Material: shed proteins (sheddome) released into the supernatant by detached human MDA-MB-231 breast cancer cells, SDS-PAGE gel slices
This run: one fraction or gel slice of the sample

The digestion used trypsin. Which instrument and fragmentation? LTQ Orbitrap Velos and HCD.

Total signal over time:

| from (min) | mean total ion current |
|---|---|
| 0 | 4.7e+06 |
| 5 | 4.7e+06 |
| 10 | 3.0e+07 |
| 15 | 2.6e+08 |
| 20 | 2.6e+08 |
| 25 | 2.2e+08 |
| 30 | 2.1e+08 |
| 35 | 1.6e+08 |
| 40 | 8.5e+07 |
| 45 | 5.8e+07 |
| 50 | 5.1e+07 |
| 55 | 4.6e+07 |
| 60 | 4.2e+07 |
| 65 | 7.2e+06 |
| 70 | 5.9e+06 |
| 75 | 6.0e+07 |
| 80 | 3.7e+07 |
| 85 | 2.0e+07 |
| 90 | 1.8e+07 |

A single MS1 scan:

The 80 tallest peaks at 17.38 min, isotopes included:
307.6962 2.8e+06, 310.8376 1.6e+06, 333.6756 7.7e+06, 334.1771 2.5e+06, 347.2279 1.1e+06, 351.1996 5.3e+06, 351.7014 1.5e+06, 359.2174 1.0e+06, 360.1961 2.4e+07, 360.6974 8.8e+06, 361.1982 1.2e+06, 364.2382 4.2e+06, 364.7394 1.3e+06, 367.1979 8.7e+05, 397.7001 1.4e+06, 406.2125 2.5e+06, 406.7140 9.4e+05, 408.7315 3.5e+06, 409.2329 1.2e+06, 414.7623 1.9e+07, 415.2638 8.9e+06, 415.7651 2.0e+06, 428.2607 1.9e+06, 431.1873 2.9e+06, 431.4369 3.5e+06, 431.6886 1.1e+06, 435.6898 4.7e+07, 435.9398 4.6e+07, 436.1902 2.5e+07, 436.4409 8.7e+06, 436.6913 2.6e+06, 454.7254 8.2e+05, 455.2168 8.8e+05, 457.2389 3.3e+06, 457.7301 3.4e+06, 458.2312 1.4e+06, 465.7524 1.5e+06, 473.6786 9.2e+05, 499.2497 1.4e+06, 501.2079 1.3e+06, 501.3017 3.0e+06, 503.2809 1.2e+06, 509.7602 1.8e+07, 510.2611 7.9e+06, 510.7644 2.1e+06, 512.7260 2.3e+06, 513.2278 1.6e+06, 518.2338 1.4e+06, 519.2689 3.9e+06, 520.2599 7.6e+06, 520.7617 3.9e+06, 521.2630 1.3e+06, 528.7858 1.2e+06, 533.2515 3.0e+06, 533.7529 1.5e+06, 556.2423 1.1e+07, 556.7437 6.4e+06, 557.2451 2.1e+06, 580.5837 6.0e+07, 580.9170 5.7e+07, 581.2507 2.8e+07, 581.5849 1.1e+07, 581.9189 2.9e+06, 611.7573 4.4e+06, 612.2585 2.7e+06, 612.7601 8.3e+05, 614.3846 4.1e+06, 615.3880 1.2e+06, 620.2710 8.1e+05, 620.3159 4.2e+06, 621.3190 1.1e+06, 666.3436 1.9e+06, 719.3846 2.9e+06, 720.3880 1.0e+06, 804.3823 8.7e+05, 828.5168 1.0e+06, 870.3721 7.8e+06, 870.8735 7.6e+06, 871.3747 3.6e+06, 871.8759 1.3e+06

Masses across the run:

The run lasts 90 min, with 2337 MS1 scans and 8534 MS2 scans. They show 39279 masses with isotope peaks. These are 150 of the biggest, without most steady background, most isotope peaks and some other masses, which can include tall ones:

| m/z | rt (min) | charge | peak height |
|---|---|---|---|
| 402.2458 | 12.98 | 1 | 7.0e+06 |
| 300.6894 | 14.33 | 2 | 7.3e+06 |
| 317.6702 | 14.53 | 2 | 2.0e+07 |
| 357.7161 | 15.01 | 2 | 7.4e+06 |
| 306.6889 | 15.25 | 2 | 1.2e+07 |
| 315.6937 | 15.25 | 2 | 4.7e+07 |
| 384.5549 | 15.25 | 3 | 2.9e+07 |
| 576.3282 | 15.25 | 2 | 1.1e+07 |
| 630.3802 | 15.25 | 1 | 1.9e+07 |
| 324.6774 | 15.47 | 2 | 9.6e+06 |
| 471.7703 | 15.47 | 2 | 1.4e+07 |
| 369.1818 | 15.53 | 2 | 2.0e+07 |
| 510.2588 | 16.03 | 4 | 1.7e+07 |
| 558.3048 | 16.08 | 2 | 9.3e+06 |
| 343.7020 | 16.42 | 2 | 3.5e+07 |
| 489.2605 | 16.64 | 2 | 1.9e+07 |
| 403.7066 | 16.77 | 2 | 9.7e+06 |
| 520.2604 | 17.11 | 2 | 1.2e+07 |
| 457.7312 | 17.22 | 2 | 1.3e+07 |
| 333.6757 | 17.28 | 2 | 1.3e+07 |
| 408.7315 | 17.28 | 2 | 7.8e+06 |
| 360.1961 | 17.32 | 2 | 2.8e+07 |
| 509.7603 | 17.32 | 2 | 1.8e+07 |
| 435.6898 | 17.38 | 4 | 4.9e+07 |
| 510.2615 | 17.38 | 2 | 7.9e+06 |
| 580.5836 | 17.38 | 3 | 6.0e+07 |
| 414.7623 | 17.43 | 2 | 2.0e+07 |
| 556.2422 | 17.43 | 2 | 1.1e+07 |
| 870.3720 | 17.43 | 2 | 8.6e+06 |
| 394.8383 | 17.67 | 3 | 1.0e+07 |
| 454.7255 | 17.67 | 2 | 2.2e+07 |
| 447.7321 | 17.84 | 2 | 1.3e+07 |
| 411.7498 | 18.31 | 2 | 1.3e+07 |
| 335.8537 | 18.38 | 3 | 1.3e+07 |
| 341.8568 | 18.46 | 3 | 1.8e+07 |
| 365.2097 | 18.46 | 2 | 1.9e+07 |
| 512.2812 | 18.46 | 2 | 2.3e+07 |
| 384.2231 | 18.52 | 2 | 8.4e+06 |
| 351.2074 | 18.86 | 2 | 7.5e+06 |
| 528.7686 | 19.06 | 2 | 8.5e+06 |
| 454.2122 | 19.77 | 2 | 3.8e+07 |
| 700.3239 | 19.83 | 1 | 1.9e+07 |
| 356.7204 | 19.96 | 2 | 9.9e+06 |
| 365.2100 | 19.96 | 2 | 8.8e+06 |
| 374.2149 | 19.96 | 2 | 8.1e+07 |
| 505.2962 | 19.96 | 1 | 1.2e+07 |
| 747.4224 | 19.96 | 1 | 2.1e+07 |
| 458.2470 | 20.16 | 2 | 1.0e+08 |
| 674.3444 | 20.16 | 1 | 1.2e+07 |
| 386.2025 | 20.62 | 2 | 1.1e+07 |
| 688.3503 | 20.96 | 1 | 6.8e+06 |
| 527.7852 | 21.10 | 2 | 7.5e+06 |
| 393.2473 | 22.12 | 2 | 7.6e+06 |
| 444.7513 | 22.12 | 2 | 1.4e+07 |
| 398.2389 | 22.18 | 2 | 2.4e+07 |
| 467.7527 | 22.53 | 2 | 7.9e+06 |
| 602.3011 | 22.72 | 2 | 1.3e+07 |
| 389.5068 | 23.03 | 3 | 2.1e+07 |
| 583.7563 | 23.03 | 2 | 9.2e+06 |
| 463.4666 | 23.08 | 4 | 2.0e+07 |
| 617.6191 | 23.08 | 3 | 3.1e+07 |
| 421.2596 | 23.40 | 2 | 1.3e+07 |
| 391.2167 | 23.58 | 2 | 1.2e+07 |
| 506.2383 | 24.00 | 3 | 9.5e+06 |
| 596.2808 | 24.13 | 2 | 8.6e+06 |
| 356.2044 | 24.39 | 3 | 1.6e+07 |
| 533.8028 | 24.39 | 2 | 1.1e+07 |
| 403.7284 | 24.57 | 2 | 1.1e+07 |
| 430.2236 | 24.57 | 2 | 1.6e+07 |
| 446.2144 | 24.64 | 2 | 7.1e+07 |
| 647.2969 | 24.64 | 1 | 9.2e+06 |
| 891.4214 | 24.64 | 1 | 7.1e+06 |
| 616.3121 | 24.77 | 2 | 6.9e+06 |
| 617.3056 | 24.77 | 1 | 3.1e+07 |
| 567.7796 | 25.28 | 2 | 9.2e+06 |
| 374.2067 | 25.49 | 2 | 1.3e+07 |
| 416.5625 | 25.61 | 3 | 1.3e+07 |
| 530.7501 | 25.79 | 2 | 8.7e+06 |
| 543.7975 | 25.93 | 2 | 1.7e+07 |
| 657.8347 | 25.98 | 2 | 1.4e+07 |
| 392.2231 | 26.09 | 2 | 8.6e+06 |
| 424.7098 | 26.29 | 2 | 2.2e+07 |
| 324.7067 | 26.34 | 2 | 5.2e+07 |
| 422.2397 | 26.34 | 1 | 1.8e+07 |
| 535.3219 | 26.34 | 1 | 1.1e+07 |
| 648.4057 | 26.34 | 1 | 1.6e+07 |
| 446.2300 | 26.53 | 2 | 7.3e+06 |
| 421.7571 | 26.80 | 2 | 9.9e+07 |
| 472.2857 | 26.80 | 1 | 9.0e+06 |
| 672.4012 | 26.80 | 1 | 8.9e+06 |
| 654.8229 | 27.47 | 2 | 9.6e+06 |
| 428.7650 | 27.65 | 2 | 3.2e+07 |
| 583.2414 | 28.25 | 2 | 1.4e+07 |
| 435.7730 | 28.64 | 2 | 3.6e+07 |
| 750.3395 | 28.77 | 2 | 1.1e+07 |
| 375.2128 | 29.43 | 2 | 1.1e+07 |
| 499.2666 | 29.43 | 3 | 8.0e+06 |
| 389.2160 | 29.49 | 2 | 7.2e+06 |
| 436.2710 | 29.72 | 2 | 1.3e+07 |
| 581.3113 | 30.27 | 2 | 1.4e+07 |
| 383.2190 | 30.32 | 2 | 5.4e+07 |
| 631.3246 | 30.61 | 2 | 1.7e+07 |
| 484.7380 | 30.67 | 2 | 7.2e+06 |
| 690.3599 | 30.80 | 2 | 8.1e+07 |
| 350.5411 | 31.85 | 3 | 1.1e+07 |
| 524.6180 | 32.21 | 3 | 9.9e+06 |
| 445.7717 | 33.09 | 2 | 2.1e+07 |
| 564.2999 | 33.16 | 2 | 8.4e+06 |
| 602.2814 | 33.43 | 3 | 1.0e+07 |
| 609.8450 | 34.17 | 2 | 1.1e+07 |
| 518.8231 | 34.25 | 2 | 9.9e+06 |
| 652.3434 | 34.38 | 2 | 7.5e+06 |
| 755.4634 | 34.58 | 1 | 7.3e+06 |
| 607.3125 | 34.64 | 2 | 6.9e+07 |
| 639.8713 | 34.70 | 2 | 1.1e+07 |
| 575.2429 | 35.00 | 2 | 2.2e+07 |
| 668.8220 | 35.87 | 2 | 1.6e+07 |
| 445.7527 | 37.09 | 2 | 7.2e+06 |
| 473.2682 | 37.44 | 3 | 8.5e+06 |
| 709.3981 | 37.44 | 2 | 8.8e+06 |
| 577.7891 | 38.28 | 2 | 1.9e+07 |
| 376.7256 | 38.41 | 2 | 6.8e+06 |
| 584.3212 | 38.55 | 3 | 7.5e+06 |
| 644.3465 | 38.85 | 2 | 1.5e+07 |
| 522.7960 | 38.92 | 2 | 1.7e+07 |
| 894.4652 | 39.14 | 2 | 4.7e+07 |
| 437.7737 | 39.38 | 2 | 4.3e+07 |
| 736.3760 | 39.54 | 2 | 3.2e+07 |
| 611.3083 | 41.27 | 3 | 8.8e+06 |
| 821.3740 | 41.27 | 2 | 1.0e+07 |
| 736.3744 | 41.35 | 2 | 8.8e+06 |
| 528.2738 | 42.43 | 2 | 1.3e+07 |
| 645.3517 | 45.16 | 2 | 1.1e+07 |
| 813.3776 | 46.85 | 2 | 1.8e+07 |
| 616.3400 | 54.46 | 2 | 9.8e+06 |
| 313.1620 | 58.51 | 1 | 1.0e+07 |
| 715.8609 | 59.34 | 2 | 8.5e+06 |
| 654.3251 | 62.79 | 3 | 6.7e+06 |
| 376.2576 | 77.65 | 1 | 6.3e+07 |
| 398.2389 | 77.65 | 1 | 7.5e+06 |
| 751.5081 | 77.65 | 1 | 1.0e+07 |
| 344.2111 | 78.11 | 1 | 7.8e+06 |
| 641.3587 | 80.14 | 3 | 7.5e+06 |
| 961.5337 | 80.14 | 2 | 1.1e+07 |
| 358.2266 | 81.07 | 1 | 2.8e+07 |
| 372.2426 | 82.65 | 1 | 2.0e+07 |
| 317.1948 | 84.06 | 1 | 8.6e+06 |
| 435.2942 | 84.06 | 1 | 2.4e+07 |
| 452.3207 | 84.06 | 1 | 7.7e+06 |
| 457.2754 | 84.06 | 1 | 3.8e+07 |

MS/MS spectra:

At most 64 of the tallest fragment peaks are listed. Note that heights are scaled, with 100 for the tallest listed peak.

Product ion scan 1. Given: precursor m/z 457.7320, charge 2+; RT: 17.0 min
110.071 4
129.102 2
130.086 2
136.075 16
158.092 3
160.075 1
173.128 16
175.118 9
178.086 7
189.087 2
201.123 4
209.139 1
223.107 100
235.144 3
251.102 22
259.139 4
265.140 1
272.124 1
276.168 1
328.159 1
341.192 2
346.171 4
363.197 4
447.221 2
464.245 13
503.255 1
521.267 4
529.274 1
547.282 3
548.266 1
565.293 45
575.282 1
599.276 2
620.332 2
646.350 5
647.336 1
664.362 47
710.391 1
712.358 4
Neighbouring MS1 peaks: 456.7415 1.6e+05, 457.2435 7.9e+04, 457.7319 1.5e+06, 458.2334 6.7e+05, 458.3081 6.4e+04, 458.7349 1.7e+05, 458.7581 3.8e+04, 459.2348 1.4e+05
ID: SYVTTSTR (99%)
Source protein: Vimentin (VIM, P08670)
Identified fragments:
ion	m/z
Imm-Y	136.075
y1-NH3+	158.092
internal-VT-CO	173.128
y1+	175.118
internal-TS	189.087
internal-VT	201.123
a2+	223.107
b2+	251.102
y2-NH3+	259.139
y2+	276.168
y3-NH3+	346.171
y3+	363.197
y4-NH3+	447.221
y4+	464.245
y5-H2O+	547.282
y5-NH3+	548.266
y5+	565.293
y6-H2O+	646.350
y6-NH3+	647.336
y6+	664.362

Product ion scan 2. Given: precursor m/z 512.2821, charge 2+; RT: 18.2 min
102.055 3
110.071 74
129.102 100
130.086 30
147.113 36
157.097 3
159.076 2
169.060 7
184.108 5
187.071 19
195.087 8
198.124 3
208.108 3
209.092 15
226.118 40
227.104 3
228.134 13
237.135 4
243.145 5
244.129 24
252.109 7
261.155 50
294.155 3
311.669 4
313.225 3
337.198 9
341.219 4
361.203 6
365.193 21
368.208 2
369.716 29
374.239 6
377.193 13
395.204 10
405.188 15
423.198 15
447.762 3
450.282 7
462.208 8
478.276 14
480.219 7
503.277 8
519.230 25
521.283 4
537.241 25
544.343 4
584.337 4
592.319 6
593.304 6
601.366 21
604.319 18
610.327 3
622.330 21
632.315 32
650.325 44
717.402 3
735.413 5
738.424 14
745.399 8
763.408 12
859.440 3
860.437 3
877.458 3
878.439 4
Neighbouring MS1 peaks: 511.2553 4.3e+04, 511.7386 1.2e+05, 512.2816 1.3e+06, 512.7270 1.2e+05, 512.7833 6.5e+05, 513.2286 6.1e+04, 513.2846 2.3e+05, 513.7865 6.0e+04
ID: EGVHGGLINK (99%)
Source protein: Profilin-1 (PFN1, P07737)
Identified fragments:
ion	m/z
a1+	102.055
Imm-H	110.071
y1-H2O+	129.102
y1-NH3+	130.086
y1+	147.113
internal-GV	157.097
a2+	159.076
b2-H2O+	169.060
b2+	187.071
internal-HG	195.087
internal-IN	228.134
internal-VH	237.135
y2-H2O+	243.145
y2-NH3+	244.129
internal-HGG	252.109
y2+	261.155
internal-GVH	294.155
internal-LIN	341.219
y7-NH3++	361.203
internal-HGGL	365.193
y7++	369.716
y3+	374.239
a4+	395.204
b4-H2O+	405.188
b4+	423.198
y9++	447.762
b5-H2O+	462.208
b5+	480.219
prec-H2O++	503.277
b6-H2O+	519.230
b6+	537.241
y5+	544.343
y6-NH3+	584.337
y6+	601.366
a7+	622.330
b7-H2O+	632.315
b7+	650.325
a8+	735.413
y7+	738.424
b8-H2O+	745.399
b8+	763.408
b9-H2O+	859.440
b9+	877.458

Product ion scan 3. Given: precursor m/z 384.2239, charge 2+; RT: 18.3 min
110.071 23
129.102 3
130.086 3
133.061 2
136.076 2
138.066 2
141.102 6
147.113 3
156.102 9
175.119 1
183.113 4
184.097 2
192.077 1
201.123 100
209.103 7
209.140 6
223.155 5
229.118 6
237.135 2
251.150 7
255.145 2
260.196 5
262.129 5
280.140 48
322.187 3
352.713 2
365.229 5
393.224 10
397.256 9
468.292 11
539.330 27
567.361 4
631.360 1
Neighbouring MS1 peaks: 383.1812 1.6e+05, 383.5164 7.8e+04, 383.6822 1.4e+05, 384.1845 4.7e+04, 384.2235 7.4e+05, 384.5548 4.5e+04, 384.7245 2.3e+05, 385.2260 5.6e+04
ID: DIAAHIK (99%)
Source protein: Dynein light chain 1, cytoplasmic (DYNLL1, P63167)
Identified fragments:
ion	m/z
Imm-H	110.071
y1-H2O+	129.102
y1-NH3+	130.086
y1+	147.113
a2+	201.123
internal-AH	209.103
internal-HI-CO	223.155
b2+	229.118
internal-HI	251.150
y2+	260.196
internal-AAH	280.140
internal-AHI	322.187
internal-IAAH	393.224
y3+	397.256
y4+	468.292
y5+	539.330

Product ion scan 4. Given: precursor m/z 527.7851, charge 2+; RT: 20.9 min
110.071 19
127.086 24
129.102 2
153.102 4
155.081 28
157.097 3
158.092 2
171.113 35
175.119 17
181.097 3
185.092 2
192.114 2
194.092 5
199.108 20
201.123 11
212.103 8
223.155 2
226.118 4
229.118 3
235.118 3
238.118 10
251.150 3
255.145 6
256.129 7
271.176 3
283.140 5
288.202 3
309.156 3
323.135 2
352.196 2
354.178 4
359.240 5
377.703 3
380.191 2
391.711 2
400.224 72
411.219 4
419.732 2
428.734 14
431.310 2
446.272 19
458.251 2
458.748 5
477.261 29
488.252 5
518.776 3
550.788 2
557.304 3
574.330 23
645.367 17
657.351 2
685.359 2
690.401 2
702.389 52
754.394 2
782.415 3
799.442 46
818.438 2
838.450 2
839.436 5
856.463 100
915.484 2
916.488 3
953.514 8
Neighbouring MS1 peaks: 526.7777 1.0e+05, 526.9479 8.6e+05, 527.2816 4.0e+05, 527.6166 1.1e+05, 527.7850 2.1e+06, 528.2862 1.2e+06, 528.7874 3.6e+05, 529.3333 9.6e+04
ID: TPGPGAQSALR (99%)
Source protein: Small ribosomal subunit protein uS11 (RPS14, P62263)
Identified fragments:
ion	m/z
internal-PG-CO	127.086
internal-PG	155.081
y1-NH3+	158.092
a2+	171.113
y1+	175.119
b2-H2O+	181.097
b2+	199.108
internal-GPG	212.103
internal-PGA	226.118
b3-H2O+	238.118
b3+	256.129
y2-NH3+	271.176
internal-GPGA	283.140
y2+	288.202
internal-PGPG	309.156
internal-PGAQ	354.178
y3+	359.240
internal-PGPGA	380.191
y8-NH3++	391.711
y8++	400.224
y9-H2O++	419.732
y9++	428.734
y4+	446.272
y10++	477.261
prec-H2O++	518.776
y5-NH3+	557.304
y5+	574.330
y6+	645.367
y7-NH3+	685.359
y7+	702.389
y8-NH3+	782.415
y8+	799.442
y9-H2O+	838.450
y9-NH3+	839.436
y9+	856.463
y10+	953.514

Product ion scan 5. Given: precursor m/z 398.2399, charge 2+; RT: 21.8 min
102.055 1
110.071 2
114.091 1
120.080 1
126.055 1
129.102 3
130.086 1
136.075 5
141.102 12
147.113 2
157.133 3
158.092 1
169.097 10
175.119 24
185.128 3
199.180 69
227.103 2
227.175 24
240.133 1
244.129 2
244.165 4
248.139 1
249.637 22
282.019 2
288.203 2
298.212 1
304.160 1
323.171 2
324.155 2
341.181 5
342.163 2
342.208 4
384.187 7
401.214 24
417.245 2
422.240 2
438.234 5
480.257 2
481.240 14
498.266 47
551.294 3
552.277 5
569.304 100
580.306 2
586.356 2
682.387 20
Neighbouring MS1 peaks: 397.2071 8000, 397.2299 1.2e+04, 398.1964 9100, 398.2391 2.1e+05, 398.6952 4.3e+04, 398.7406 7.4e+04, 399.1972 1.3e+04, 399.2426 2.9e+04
ID: IIAPPER (99%)
Source protein: Actin, cytoplasmic 2 (ACTG1, P63261) (or a close relative)
Identified fragments:
ion	m/z
Imm-E	102.055
internal-AP-CO	141.102
internal-IA-CO	157.133
y1-NH3+	158.092
internal-AP	169.097
y1+	175.119
internal-IA	185.128
a2+	199.180
internal-PE	227.103
b2+	227.175
y4++	249.637
b3+	298.212
y2+	304.160
internal-PPE	324.155
y3-NH3+	384.187
y3+	401.214
y4-H2O+	480.257
y4-NH3+	481.240
y4+	498.266
y5-H2O+	551.294
y5-NH3+	552.277
y5+	569.304
y6+	682.387

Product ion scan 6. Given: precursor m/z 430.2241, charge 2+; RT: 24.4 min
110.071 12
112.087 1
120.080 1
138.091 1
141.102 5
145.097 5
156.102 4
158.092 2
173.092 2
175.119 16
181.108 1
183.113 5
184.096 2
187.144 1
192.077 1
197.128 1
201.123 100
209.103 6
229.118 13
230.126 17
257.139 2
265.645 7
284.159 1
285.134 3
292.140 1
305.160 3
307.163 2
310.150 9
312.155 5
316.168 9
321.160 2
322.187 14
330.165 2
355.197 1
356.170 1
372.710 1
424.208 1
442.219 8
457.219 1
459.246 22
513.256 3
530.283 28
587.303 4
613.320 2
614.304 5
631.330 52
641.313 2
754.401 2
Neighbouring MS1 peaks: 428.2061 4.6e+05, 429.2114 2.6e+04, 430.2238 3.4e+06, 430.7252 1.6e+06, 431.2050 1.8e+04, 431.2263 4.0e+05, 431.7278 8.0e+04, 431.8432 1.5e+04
ID: DLTAHFR (99%)
Source protein: Caspase-7 (CASP7, P55210)
Identified fragments:
ion	m/z
Imm-H	110.071
Imm-R-NH3	112.087
Imm-F	120.080
internal-TA-CO	145.097
y1-NH3+	158.092
internal-TA	173.092
y1+	175.119
internal-AH-CO	181.108
a2+	201.123
internal-AH	209.103
b2+	229.118
internal-HF-CO	257.139
y4++	265.645
internal-HF	285.134
internal-TAH-H2O	292.140
y2-NH3+	305.160
y5-H2O++	307.163
internal-TAH	310.150
b3-H2O+	312.155
y5++	316.168
y2+	322.187
b3+	330.165
internal-AHF	356.170
y6++	372.710
y3-NH3+	442.219
internal-TAHF	457.219
y3+	459.246
y4-NH3+	513.256
y4+	530.283
y5-H2O+	613.320
y5-NH3+	614.304
y5+	631.330

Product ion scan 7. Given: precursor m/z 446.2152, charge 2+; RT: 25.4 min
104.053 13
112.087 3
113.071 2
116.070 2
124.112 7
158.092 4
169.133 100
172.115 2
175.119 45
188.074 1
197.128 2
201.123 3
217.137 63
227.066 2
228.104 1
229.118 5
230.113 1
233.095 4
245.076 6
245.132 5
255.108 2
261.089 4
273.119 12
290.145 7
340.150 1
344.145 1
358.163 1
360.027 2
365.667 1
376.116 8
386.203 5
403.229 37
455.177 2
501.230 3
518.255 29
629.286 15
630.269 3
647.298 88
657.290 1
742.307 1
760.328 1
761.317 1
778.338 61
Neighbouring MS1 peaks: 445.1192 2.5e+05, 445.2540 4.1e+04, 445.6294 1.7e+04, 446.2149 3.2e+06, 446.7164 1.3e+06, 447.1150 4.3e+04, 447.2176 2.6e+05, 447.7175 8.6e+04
ID: LMEDLDR (99%)
Source protein: Protein S100-A6 (S100A6, P06703)
Identified fragments:
ion	m/z
Imm-M	104.053
Imm-R-NH3	112.087
y1-NH3+	158.092
y1+	175.119
internal-DL-CO	201.123
a2+	217.137
internal-ED-H2O	227.066
internal-DL	229.118
internal-ME-CO	233.095
internal-ED	245.076
b2+	245.132
internal-ME	261.089
y2-NH3+	273.119
y2+	290.145
internal-DLD	344.145
internal-MED	376.116
y3-NH3+	386.203
y3+	403.229
y4-NH3+	501.230
y4+	518.255
y5-H2O+	629.286
y5-NH3+	630.269
y5+	647.298
y6-H2O+	760.328
y6-NH3+	761.317
y6+	778.338

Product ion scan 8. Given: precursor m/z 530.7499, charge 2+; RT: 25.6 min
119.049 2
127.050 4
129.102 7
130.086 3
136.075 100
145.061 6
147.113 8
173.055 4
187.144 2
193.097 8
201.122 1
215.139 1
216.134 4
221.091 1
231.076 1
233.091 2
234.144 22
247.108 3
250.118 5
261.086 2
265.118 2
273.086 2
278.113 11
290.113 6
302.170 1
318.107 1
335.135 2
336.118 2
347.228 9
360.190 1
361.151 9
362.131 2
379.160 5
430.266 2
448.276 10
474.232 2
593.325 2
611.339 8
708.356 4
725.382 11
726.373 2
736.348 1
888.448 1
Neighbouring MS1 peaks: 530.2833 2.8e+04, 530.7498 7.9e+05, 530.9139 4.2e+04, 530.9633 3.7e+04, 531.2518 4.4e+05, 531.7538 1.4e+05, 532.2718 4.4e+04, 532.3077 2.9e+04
ID: DGYNYTLSK (99%)
Source protein: Protein S100-A11 (S100A11, P31949)
Identified fragments:
ion	m/z
y1-H2O+	129.102
y1-NH3+	130.086
Imm-Y	136.075
a2+	145.061
y1+	147.113
b2+	173.055
internal-TL-CO	187.144
internal-GY-CO	193.097
internal-LS	201.122
internal-TL	215.139
y2-H2O+	216.134
internal-GY	221.091
y2+	234.144
internal-YT-H2O	247.108
internal-YN-CO	250.118
internal-YT	265.118
internal-YN	278.113
internal-TLS	302.170
b3-H2O+	318.107
internal-GYN	335.135
b3+	336.118
y3+	347.228
internal-NYT-H2O	361.151
internal-NYT	379.160
y4-H2O+	430.266
y4+	448.276
y5-H2O+	593.325
y5+	611.339
y6-NH3+	708.356
y6+	725.382
y7+	888.448

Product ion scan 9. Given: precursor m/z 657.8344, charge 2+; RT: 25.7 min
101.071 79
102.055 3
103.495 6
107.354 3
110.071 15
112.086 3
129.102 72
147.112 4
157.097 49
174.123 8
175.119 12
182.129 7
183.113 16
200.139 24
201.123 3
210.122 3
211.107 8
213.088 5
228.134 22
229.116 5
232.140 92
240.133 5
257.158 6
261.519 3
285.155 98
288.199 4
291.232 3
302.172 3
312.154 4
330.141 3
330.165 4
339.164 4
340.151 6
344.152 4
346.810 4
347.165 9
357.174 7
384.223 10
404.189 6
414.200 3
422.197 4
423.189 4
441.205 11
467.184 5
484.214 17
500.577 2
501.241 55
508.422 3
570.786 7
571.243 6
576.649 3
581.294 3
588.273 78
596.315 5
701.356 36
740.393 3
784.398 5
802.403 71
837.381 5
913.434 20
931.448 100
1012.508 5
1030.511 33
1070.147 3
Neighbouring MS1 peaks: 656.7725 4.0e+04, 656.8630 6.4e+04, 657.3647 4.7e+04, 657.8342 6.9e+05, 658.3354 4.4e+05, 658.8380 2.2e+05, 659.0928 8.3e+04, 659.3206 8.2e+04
ID: GVQVETISPGDGR (99%)
Source protein: Peptidyl-prolyl cis-trans isomerase FKBP1A (FKBP1A, P62942)
Identified fragments:
ion	m/z
Imm-Q	101.071
Imm-E	102.055
Imm-R-NH3	112.086
a2+	129.102
b2+	157.097
y1+	175.119
internal-IS-H2O	183.113
internal-VQ-CO	200.139
internal-IS	201.123
internal-VE-H2O	211.107
internal-VQ	228.134
internal-VE	229.116
y2+	232.140
a3+	257.158
b3+	285.155
internal-TIS	302.172
internal-VET-H2O	312.154
y3-NH3+	330.141
internal-VET	330.165
internal-QVE-H2O	339.164
y3+	347.165
internal-QVE	357.174
b4+	384.223
y4+	404.189
y5-NH3+	484.214
y5+	501.241
y11-H2O++	570.786
y6-NH3+	571.243
y6+	588.273
y7+	701.356
y8-H2O+	784.398
y8+	802.403
y9-H2O+	913.434
y9+	931.448
y10-H2O+	1012.508
y10+	1030.511

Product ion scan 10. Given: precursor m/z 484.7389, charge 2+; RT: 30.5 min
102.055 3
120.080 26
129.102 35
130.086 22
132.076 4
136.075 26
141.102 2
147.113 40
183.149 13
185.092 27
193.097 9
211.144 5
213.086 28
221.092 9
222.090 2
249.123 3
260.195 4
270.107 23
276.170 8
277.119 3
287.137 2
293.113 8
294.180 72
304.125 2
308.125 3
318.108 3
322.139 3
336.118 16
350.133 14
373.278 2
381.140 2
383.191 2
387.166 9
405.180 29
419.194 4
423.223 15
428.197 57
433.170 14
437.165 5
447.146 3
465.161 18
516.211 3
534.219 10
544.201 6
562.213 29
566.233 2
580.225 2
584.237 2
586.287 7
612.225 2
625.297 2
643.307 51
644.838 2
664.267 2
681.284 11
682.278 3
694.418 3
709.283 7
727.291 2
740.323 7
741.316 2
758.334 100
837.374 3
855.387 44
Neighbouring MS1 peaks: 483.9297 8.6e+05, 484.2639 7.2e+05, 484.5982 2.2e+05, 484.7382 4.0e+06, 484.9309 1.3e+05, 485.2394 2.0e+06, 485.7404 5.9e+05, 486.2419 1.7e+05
ID: LPDGYEFK (99%)
Source protein: Galectin-1 (LGALS1, P09382)
Identified fragments:
ion	m/z
Imm-E	102.055
Imm-F	120.080
y1-H2O+	129.102
y1-NH3+	130.086
Imm-Y	136.075
y1+	147.113
a2+	183.149
internal-PD-CO	185.092
internal-GY-CO	193.097
b2+	211.144
internal-PD	213.086
internal-GY	221.092
internal-EF-CO	249.123
internal-PDG	270.107
y2-H2O+	276.170
internal-EF	277.119
internal-YE	293.113
y2+	294.180
internal-DGY	336.118
internal-GYE	350.133
b4+	383.191
y7-H2O++	419.194
y3+	423.223
y7++	428.197
internal-PDGY	433.170
internal-DGYE	465.161
internal-PDGYE	562.213
y4+	586.287
y5-H2O+	625.297
y5+	643.307
internal-PDGYEF	709.283
y6-H2O+	740.323
y6+	758.334
y7-H2O+	837.374
y7+	855.387

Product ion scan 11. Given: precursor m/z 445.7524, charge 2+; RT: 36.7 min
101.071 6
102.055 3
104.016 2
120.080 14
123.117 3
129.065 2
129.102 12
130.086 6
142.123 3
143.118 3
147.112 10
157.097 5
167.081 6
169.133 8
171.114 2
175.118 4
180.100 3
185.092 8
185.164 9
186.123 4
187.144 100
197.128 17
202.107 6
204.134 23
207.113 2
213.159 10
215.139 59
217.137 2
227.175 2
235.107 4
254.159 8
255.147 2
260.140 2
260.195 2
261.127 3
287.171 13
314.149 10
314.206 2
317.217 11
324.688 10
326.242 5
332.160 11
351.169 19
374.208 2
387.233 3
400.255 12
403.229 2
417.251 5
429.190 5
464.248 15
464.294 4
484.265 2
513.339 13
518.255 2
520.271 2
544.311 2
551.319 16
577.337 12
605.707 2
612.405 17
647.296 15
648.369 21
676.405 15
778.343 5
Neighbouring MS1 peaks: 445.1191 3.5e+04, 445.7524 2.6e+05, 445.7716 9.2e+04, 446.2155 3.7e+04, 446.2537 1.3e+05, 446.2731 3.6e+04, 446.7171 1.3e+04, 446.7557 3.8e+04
ID: ELPSFLGK (99%)
Source protein: Protein S100-A4 (S100A4, P26447)
Identified fragments:
ion	m/z
a1+	102.055
Imm-F	120.080
y1-H2O+	129.102
y1-NH3+	130.086
y1+	147.112
y2-H2O+	186.123
y2+	204.134
a2+	215.139
internal-PSF-H2O	314.149
y3+	317.217
y6++	324.688
internal-PSF	332.160
y5+	551.319
y6+	648.369

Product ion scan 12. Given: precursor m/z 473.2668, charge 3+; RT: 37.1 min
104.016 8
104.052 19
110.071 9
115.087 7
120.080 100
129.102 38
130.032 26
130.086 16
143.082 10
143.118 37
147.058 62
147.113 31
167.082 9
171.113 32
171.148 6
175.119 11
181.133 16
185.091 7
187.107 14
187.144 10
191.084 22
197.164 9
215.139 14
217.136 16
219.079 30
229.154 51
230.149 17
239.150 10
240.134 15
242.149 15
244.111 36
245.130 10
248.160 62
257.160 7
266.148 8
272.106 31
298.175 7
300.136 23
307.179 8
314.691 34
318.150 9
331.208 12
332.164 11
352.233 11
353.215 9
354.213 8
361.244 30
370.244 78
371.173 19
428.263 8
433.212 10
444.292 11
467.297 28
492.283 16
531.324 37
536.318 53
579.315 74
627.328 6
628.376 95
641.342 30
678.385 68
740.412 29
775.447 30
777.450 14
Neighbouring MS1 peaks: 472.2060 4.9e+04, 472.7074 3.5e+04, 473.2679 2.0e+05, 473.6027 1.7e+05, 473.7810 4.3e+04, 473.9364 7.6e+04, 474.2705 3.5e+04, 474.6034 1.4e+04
ID: KQIPC(cam)IVSMLTK (99%)
Source protein: Caspase-3 (CASP3, P42574)
Identified fragments:
ion	m/z
Imm-M	104.052
b2-H2O++	120.080
y1-H2O+	129.102
y1-NH3+	130.086
y1+	147.113
y2-H2O+	230.149
b2-H2O+	239.150
b2-NH3+	240.134
y2+	248.160
b2+	257.160
internal-VSM-H2O	300.136
internal-VSM	318.150
internal-SML	332.164
b3-H2O+	352.233
b3-NH3+	353.215
y3+	361.244
b3+	370.244
internal-IPC(cam)	371.173
internal-SMLT	433.212
b4+	467.297
y4+	492.283
y5+	579.315
b5+	627.328
y6+	678.385
b6+	740.412

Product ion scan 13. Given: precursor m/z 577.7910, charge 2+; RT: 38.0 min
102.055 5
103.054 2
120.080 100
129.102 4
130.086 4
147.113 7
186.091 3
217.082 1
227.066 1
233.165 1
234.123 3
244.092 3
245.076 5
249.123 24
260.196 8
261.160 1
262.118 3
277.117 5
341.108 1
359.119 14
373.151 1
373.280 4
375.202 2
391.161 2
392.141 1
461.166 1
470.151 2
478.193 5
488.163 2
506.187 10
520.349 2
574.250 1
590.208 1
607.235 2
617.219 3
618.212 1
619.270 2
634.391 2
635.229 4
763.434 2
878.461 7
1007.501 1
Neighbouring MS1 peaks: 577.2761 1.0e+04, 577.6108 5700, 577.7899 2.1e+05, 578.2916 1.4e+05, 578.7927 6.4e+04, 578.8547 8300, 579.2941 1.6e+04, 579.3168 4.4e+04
ID: FEDENFILK (99%)
Source protein: Peptidyl-prolyl cis-trans isomerase A (PPIA, P62937)
Identified fragments:
ion	m/z
Imm-E	102.055
Imm-F	120.080
y1-H2O+	129.102
y1-NH3+	130.086
y1+	147.113
internal-ED-CO	217.082
internal-ED-H2O	227.066
internal-FI-CO	233.165
internal-NF-CO	234.123
internal-EN	244.092
internal-ED	245.076
a2+	249.123
y2+	260.196
internal-FI	261.160
internal-NF	262.118
b2+	277.117
internal-DEN-H2O	341.108
internal-DEN	359.119
internal-ENF-H2O	373.151
y3+	373.280
internal-NFI	375.202
internal-ENF	391.161
b3+	392.141
internal-EDEN	488.163
internal-DENF	506.187
y4+	520.349
a5+	607.235
b5-H2O+	617.219
y5+	634.391
b5+	635.229
y6+	763.434
y7+	878.461
y8+	1007.501

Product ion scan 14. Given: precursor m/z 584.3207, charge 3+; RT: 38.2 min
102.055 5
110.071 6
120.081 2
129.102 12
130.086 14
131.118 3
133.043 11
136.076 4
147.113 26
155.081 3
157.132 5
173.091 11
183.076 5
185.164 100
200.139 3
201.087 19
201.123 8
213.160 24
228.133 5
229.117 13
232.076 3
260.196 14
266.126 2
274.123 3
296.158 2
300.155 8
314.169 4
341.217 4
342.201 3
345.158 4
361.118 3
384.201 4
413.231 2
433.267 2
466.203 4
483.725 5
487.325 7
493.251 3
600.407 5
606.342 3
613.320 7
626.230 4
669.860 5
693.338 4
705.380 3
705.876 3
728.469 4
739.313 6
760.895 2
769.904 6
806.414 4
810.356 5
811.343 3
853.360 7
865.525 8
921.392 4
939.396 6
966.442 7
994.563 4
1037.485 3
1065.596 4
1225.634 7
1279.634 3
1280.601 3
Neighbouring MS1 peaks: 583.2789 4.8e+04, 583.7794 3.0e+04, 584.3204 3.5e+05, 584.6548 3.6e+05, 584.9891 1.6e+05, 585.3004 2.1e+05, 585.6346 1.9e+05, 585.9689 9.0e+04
ID: LVEALC(cam)AEHQINLIK (99%)
Source protein: Small ribosomal subunit protein eS12 (RPS12, P25398)
Identified fragments:
ion	m/z
Imm-E	102.055
Imm-H	110.071
y1-H2O+	129.102
y1-NH3+	130.086
Imm-C(cam)	133.043
y1+	147.113
internal-EA-CO	173.091
internal-EA-H2O	183.076
a2+	185.164
internal-IN-CO	200.139
internal-EA	201.087
internal-VE-CO	201.123
b2+	213.160
internal-IN	228.133
internal-VE	229.117
internal-C(cam)A	232.076
y2+	260.196
internal-HQ	266.126
internal-LC(cam)	274.123
internal-EAL-H2O	296.158
internal-VEA	300.155
internal-EAL	314.169
internal-INL	341.217
b3+	342.201
internal-ALC(cam)	345.158
internal-C(cam)AE	361.118
y7++	433.267
internal-AEHQ	466.203
y4+	487.325
internal-HQIN	493.251
y5+	600.407
y10++	613.320
y11++	669.860
y12++	705.380
y12++ isotope	705.876
y6+	728.469
y13-H2O++	760.895
y13++	769.904
y7+	865.525
y8+	994.563
y9+	1065.596
y10+	1225.634

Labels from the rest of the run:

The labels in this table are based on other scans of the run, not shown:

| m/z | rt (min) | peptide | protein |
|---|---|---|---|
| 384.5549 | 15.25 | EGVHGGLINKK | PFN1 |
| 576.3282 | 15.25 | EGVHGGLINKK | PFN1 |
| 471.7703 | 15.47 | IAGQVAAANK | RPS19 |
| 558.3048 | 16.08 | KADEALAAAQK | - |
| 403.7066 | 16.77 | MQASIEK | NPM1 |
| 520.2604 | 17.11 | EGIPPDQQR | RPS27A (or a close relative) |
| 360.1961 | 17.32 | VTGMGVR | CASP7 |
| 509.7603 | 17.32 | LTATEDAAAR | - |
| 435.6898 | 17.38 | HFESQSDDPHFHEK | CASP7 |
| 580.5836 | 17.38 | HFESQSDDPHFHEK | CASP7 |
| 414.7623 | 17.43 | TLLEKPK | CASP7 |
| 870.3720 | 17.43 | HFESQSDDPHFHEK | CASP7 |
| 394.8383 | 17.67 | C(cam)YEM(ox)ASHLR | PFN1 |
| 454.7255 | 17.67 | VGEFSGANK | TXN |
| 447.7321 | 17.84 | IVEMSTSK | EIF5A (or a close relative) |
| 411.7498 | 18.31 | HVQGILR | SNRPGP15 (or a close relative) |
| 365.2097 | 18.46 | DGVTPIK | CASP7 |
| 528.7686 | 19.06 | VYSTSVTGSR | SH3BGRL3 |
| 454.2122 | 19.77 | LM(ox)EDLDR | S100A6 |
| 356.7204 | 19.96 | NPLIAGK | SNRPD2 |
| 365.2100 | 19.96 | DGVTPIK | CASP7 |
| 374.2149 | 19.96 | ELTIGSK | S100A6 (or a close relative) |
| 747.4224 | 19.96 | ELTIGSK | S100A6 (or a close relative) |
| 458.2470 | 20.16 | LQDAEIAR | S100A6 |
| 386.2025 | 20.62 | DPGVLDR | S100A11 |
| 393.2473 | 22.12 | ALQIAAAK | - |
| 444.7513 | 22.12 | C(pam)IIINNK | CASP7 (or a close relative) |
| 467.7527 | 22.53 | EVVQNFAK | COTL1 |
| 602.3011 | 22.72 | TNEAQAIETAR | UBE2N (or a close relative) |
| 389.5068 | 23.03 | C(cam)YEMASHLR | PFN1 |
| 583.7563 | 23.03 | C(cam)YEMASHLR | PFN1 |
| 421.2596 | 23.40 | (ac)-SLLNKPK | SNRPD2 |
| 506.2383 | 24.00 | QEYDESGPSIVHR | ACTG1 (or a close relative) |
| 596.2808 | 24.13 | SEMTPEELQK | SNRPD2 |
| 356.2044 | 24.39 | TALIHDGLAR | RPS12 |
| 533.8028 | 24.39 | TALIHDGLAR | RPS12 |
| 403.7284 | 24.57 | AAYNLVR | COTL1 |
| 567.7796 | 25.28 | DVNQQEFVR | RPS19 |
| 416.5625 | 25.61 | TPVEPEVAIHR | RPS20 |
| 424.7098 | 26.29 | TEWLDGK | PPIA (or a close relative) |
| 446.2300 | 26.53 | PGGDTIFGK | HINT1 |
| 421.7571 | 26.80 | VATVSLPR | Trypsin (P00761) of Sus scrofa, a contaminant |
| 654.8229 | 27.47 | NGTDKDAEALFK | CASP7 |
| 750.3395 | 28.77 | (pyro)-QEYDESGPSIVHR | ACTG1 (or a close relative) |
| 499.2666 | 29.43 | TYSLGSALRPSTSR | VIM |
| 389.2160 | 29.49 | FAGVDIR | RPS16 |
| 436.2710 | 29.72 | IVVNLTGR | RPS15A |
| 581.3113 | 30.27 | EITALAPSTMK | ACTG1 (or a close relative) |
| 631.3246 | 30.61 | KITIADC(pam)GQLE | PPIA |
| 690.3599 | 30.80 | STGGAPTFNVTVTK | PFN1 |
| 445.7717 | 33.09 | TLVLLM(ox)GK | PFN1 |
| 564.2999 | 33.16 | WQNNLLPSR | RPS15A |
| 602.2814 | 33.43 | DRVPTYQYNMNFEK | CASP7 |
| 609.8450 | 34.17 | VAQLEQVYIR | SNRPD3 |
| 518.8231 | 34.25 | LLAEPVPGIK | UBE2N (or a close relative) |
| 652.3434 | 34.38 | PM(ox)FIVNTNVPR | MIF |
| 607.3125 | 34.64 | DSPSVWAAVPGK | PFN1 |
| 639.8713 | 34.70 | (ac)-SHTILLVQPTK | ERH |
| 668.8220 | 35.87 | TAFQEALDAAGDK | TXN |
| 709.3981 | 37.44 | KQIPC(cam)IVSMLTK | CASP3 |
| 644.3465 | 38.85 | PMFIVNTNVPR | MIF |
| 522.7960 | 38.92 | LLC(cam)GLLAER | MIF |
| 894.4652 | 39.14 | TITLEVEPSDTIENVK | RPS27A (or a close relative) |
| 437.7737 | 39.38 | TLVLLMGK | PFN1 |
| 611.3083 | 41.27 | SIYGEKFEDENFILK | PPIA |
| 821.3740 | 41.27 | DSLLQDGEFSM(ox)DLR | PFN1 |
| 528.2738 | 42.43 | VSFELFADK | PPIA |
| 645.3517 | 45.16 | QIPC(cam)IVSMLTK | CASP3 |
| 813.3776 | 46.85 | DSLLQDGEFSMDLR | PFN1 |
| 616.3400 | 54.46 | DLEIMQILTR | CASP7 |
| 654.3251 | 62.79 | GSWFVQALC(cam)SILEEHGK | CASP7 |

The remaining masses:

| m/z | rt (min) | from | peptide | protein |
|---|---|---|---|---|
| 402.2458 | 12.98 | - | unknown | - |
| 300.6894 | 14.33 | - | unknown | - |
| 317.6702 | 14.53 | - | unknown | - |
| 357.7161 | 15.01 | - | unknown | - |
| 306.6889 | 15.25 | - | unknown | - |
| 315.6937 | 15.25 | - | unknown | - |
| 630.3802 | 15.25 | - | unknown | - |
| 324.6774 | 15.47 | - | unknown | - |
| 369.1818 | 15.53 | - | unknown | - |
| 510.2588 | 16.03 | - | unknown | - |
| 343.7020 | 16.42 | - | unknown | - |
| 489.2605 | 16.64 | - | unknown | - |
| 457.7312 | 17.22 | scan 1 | SYVTTSTR | VIM |
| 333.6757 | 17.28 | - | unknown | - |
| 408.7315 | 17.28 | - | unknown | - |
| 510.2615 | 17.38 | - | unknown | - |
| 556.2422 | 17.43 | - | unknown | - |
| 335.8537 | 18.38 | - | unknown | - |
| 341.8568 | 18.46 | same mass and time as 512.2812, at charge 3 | EGVHGGLINK | PFN1 |
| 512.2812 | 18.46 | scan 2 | EGVHGGLINK | PFN1 |
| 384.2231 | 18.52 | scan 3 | DIAAHIK | DYNLL1 |
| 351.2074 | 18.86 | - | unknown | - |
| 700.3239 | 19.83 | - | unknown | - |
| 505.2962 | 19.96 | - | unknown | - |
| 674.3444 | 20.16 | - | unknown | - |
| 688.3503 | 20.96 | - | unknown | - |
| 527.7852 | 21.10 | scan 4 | TPGPGAQSALR | RPS14 |
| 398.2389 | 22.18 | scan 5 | IIAPPER | ACTG1 (or a close relative) |
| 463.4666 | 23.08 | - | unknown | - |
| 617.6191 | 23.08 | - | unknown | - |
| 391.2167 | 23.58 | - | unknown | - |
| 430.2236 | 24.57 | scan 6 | DLTAHFR | CASP7 |
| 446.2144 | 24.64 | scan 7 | LMEDLDR | S100A6 |
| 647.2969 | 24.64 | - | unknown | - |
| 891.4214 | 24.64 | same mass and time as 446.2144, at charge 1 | LMEDLDR | S100A6 |
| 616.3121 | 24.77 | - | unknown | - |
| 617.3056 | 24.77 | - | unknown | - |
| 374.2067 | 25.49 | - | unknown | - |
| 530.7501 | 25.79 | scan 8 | DGYNYTLSK | S100A11 |
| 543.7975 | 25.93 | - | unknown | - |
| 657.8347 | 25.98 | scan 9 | GVQVETISPGDGR | FKBP1A |
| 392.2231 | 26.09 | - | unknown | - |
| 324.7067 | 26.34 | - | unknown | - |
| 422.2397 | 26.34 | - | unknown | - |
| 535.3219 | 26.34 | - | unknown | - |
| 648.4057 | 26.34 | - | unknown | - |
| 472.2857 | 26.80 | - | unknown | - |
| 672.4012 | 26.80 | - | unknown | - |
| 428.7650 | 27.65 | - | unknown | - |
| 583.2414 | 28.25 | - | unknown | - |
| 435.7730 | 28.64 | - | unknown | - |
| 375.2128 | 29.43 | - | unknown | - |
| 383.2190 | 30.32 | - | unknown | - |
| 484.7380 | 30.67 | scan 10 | LPDGYEFK | LGALS1 |
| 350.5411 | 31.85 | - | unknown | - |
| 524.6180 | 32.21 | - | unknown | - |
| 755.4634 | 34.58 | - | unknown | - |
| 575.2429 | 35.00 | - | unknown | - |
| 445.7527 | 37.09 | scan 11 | ELPSFLGK | S100A4 |
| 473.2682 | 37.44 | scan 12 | KQIPC(cam)IVSMLTK | CASP3 |
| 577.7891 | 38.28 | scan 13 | FEDENFILK | PPIA |
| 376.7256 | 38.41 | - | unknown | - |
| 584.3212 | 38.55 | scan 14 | LVEALC(cam)AEHQINLIK | RPS12 |
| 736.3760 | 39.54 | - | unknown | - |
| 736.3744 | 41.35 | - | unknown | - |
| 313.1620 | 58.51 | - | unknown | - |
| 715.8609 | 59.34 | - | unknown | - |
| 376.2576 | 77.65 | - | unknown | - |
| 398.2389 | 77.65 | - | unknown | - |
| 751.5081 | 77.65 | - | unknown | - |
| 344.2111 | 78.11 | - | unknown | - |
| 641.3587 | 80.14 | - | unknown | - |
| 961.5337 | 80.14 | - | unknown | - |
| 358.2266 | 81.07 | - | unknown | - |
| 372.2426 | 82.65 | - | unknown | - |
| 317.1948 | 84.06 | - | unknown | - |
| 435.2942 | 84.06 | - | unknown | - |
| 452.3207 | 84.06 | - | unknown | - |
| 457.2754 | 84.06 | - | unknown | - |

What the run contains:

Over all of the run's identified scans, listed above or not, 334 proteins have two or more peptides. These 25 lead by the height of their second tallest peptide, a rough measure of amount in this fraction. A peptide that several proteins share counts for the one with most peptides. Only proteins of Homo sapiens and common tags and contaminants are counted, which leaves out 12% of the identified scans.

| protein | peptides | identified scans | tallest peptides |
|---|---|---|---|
| Protein S100-A6 (S100A6, P06703) | 12 | 30 | 1.0e+08 8.1e+07 7.1e+07 |
| Profilin-1 (PFN1, P07737) | 23 | 129 | 8.1e+07 6.9e+07 4.3e+07 |
| Ubiquitin-ribosomal protein eS31 fusion protein (RPS27A, P62979) | 11 | 54 | 6.2e+07 4.7e+07 3.1e+07 |
| Caspase-7 (CASP7, P55210) | 58 | 135 | 6.0e+07 2.8e+07 2.0e+07 |
| Peptidyl-prolyl cis-trans isomerase A (PPIA, P62937) | 19 | 66 | 2.2e+07 1.9e+07 1.7e+07 |
| Thioredoxin (TXN, P10599) | 9 | 20 | 2.2e+07 1.6e+07 3.5e+06 |
| Macrophage migration inhibitory factor (MIF, P14174) | 3 | 11 | 1.7e+07 1.5e+07 6.8e+04 |
| Actin, cytoplasmic 2 (ACTG1, P63261) (or a close relative) | 24 | 44 | 2.4e+07 1.4e+07 1.1e+07 |
| Protein S100-A11 (S100A11, P31949) | 10 | 20 | 2.1e+07 1.1e+07 8.7e+06 |
| Vimentin (VIM, P08670) | 16 | 23 | 1.3e+07 1.0e+07 8.0e+06 |
| Small nuclear ribonucleoprotein Sm D2 (SNRPD2, P62316) | 11 | 22 | 1.3e+07 9.9e+06 8.6e+06 |
| Ubiquitin-conjugating enzyme E2 N (UBE2N, P61088) | 10 | 17 | 1.3e+07 9.9e+06 6.0e+06 |
| Small ribosomal subunit protein eS19 (RPS19, P39019) | 15 | 25 | 1.4e+07 9.2e+06 5.8e+06 |
| Caspase-3 (CASP3, P42574) | 3 | 16 | 1.1e+07 8.8e+06 5.8e+05 |
| Small ribosomal subunit protein uS8 (RPS15A, P62244) | 14 | 33 | 1.3e+07 8.4e+06 8.1e+06 |
| Small ribosomal subunit protein uS10 (RPS20, P60866) | 5 | 9 | 1.3e+07 8.2e+06 5.0e+06 |
| Coactosin-like protein (COTL1, Q14019) | 12 | 21 | 1.1e+07 7.9e+06 4.1e+06 |
| Small ribosomal subunit protein eS12 (RPS12, P25398) | 7 | 17 | 1.6e+07 7.5e+06 3.7e+06 |
| Small ribosomal subunit protein uS9 (RPS16, P62249) | 16 | 25 | 7.2e+06 6.7e+06 5.4e+06 |
| Protein S100-A4 (S100A4, P26447) | 6 | 11 | 7.2e+06 6.6e+06 6.3e+06 |
| Nucleophosmin (NPM1, P06748) | 5 | 10 | 9.7e+06 6.5e+06 5.6e+05 |
| Adenosine 5'-monophosphoramidase HINT1 (HINT1, P49773) | 10 | 26 | 7.3e+06 6.3e+06 3.2e+06 |
| Large ribosomal subunit protein eL31 (RPL31, P62899) | 7 | 7 | 3.3e+07 5.6e+06 2.5e+06 |
| Galectin-1 (LGALS1, P09382) | 10 | 23 | 7.2e+06 5.4e+06 4.8e+06 |
| Small ribosomal subunit protein uS11 (RPS14, P62263) | 11 | 17 | 7.5e+06 5.3e+06 9.8e+05 |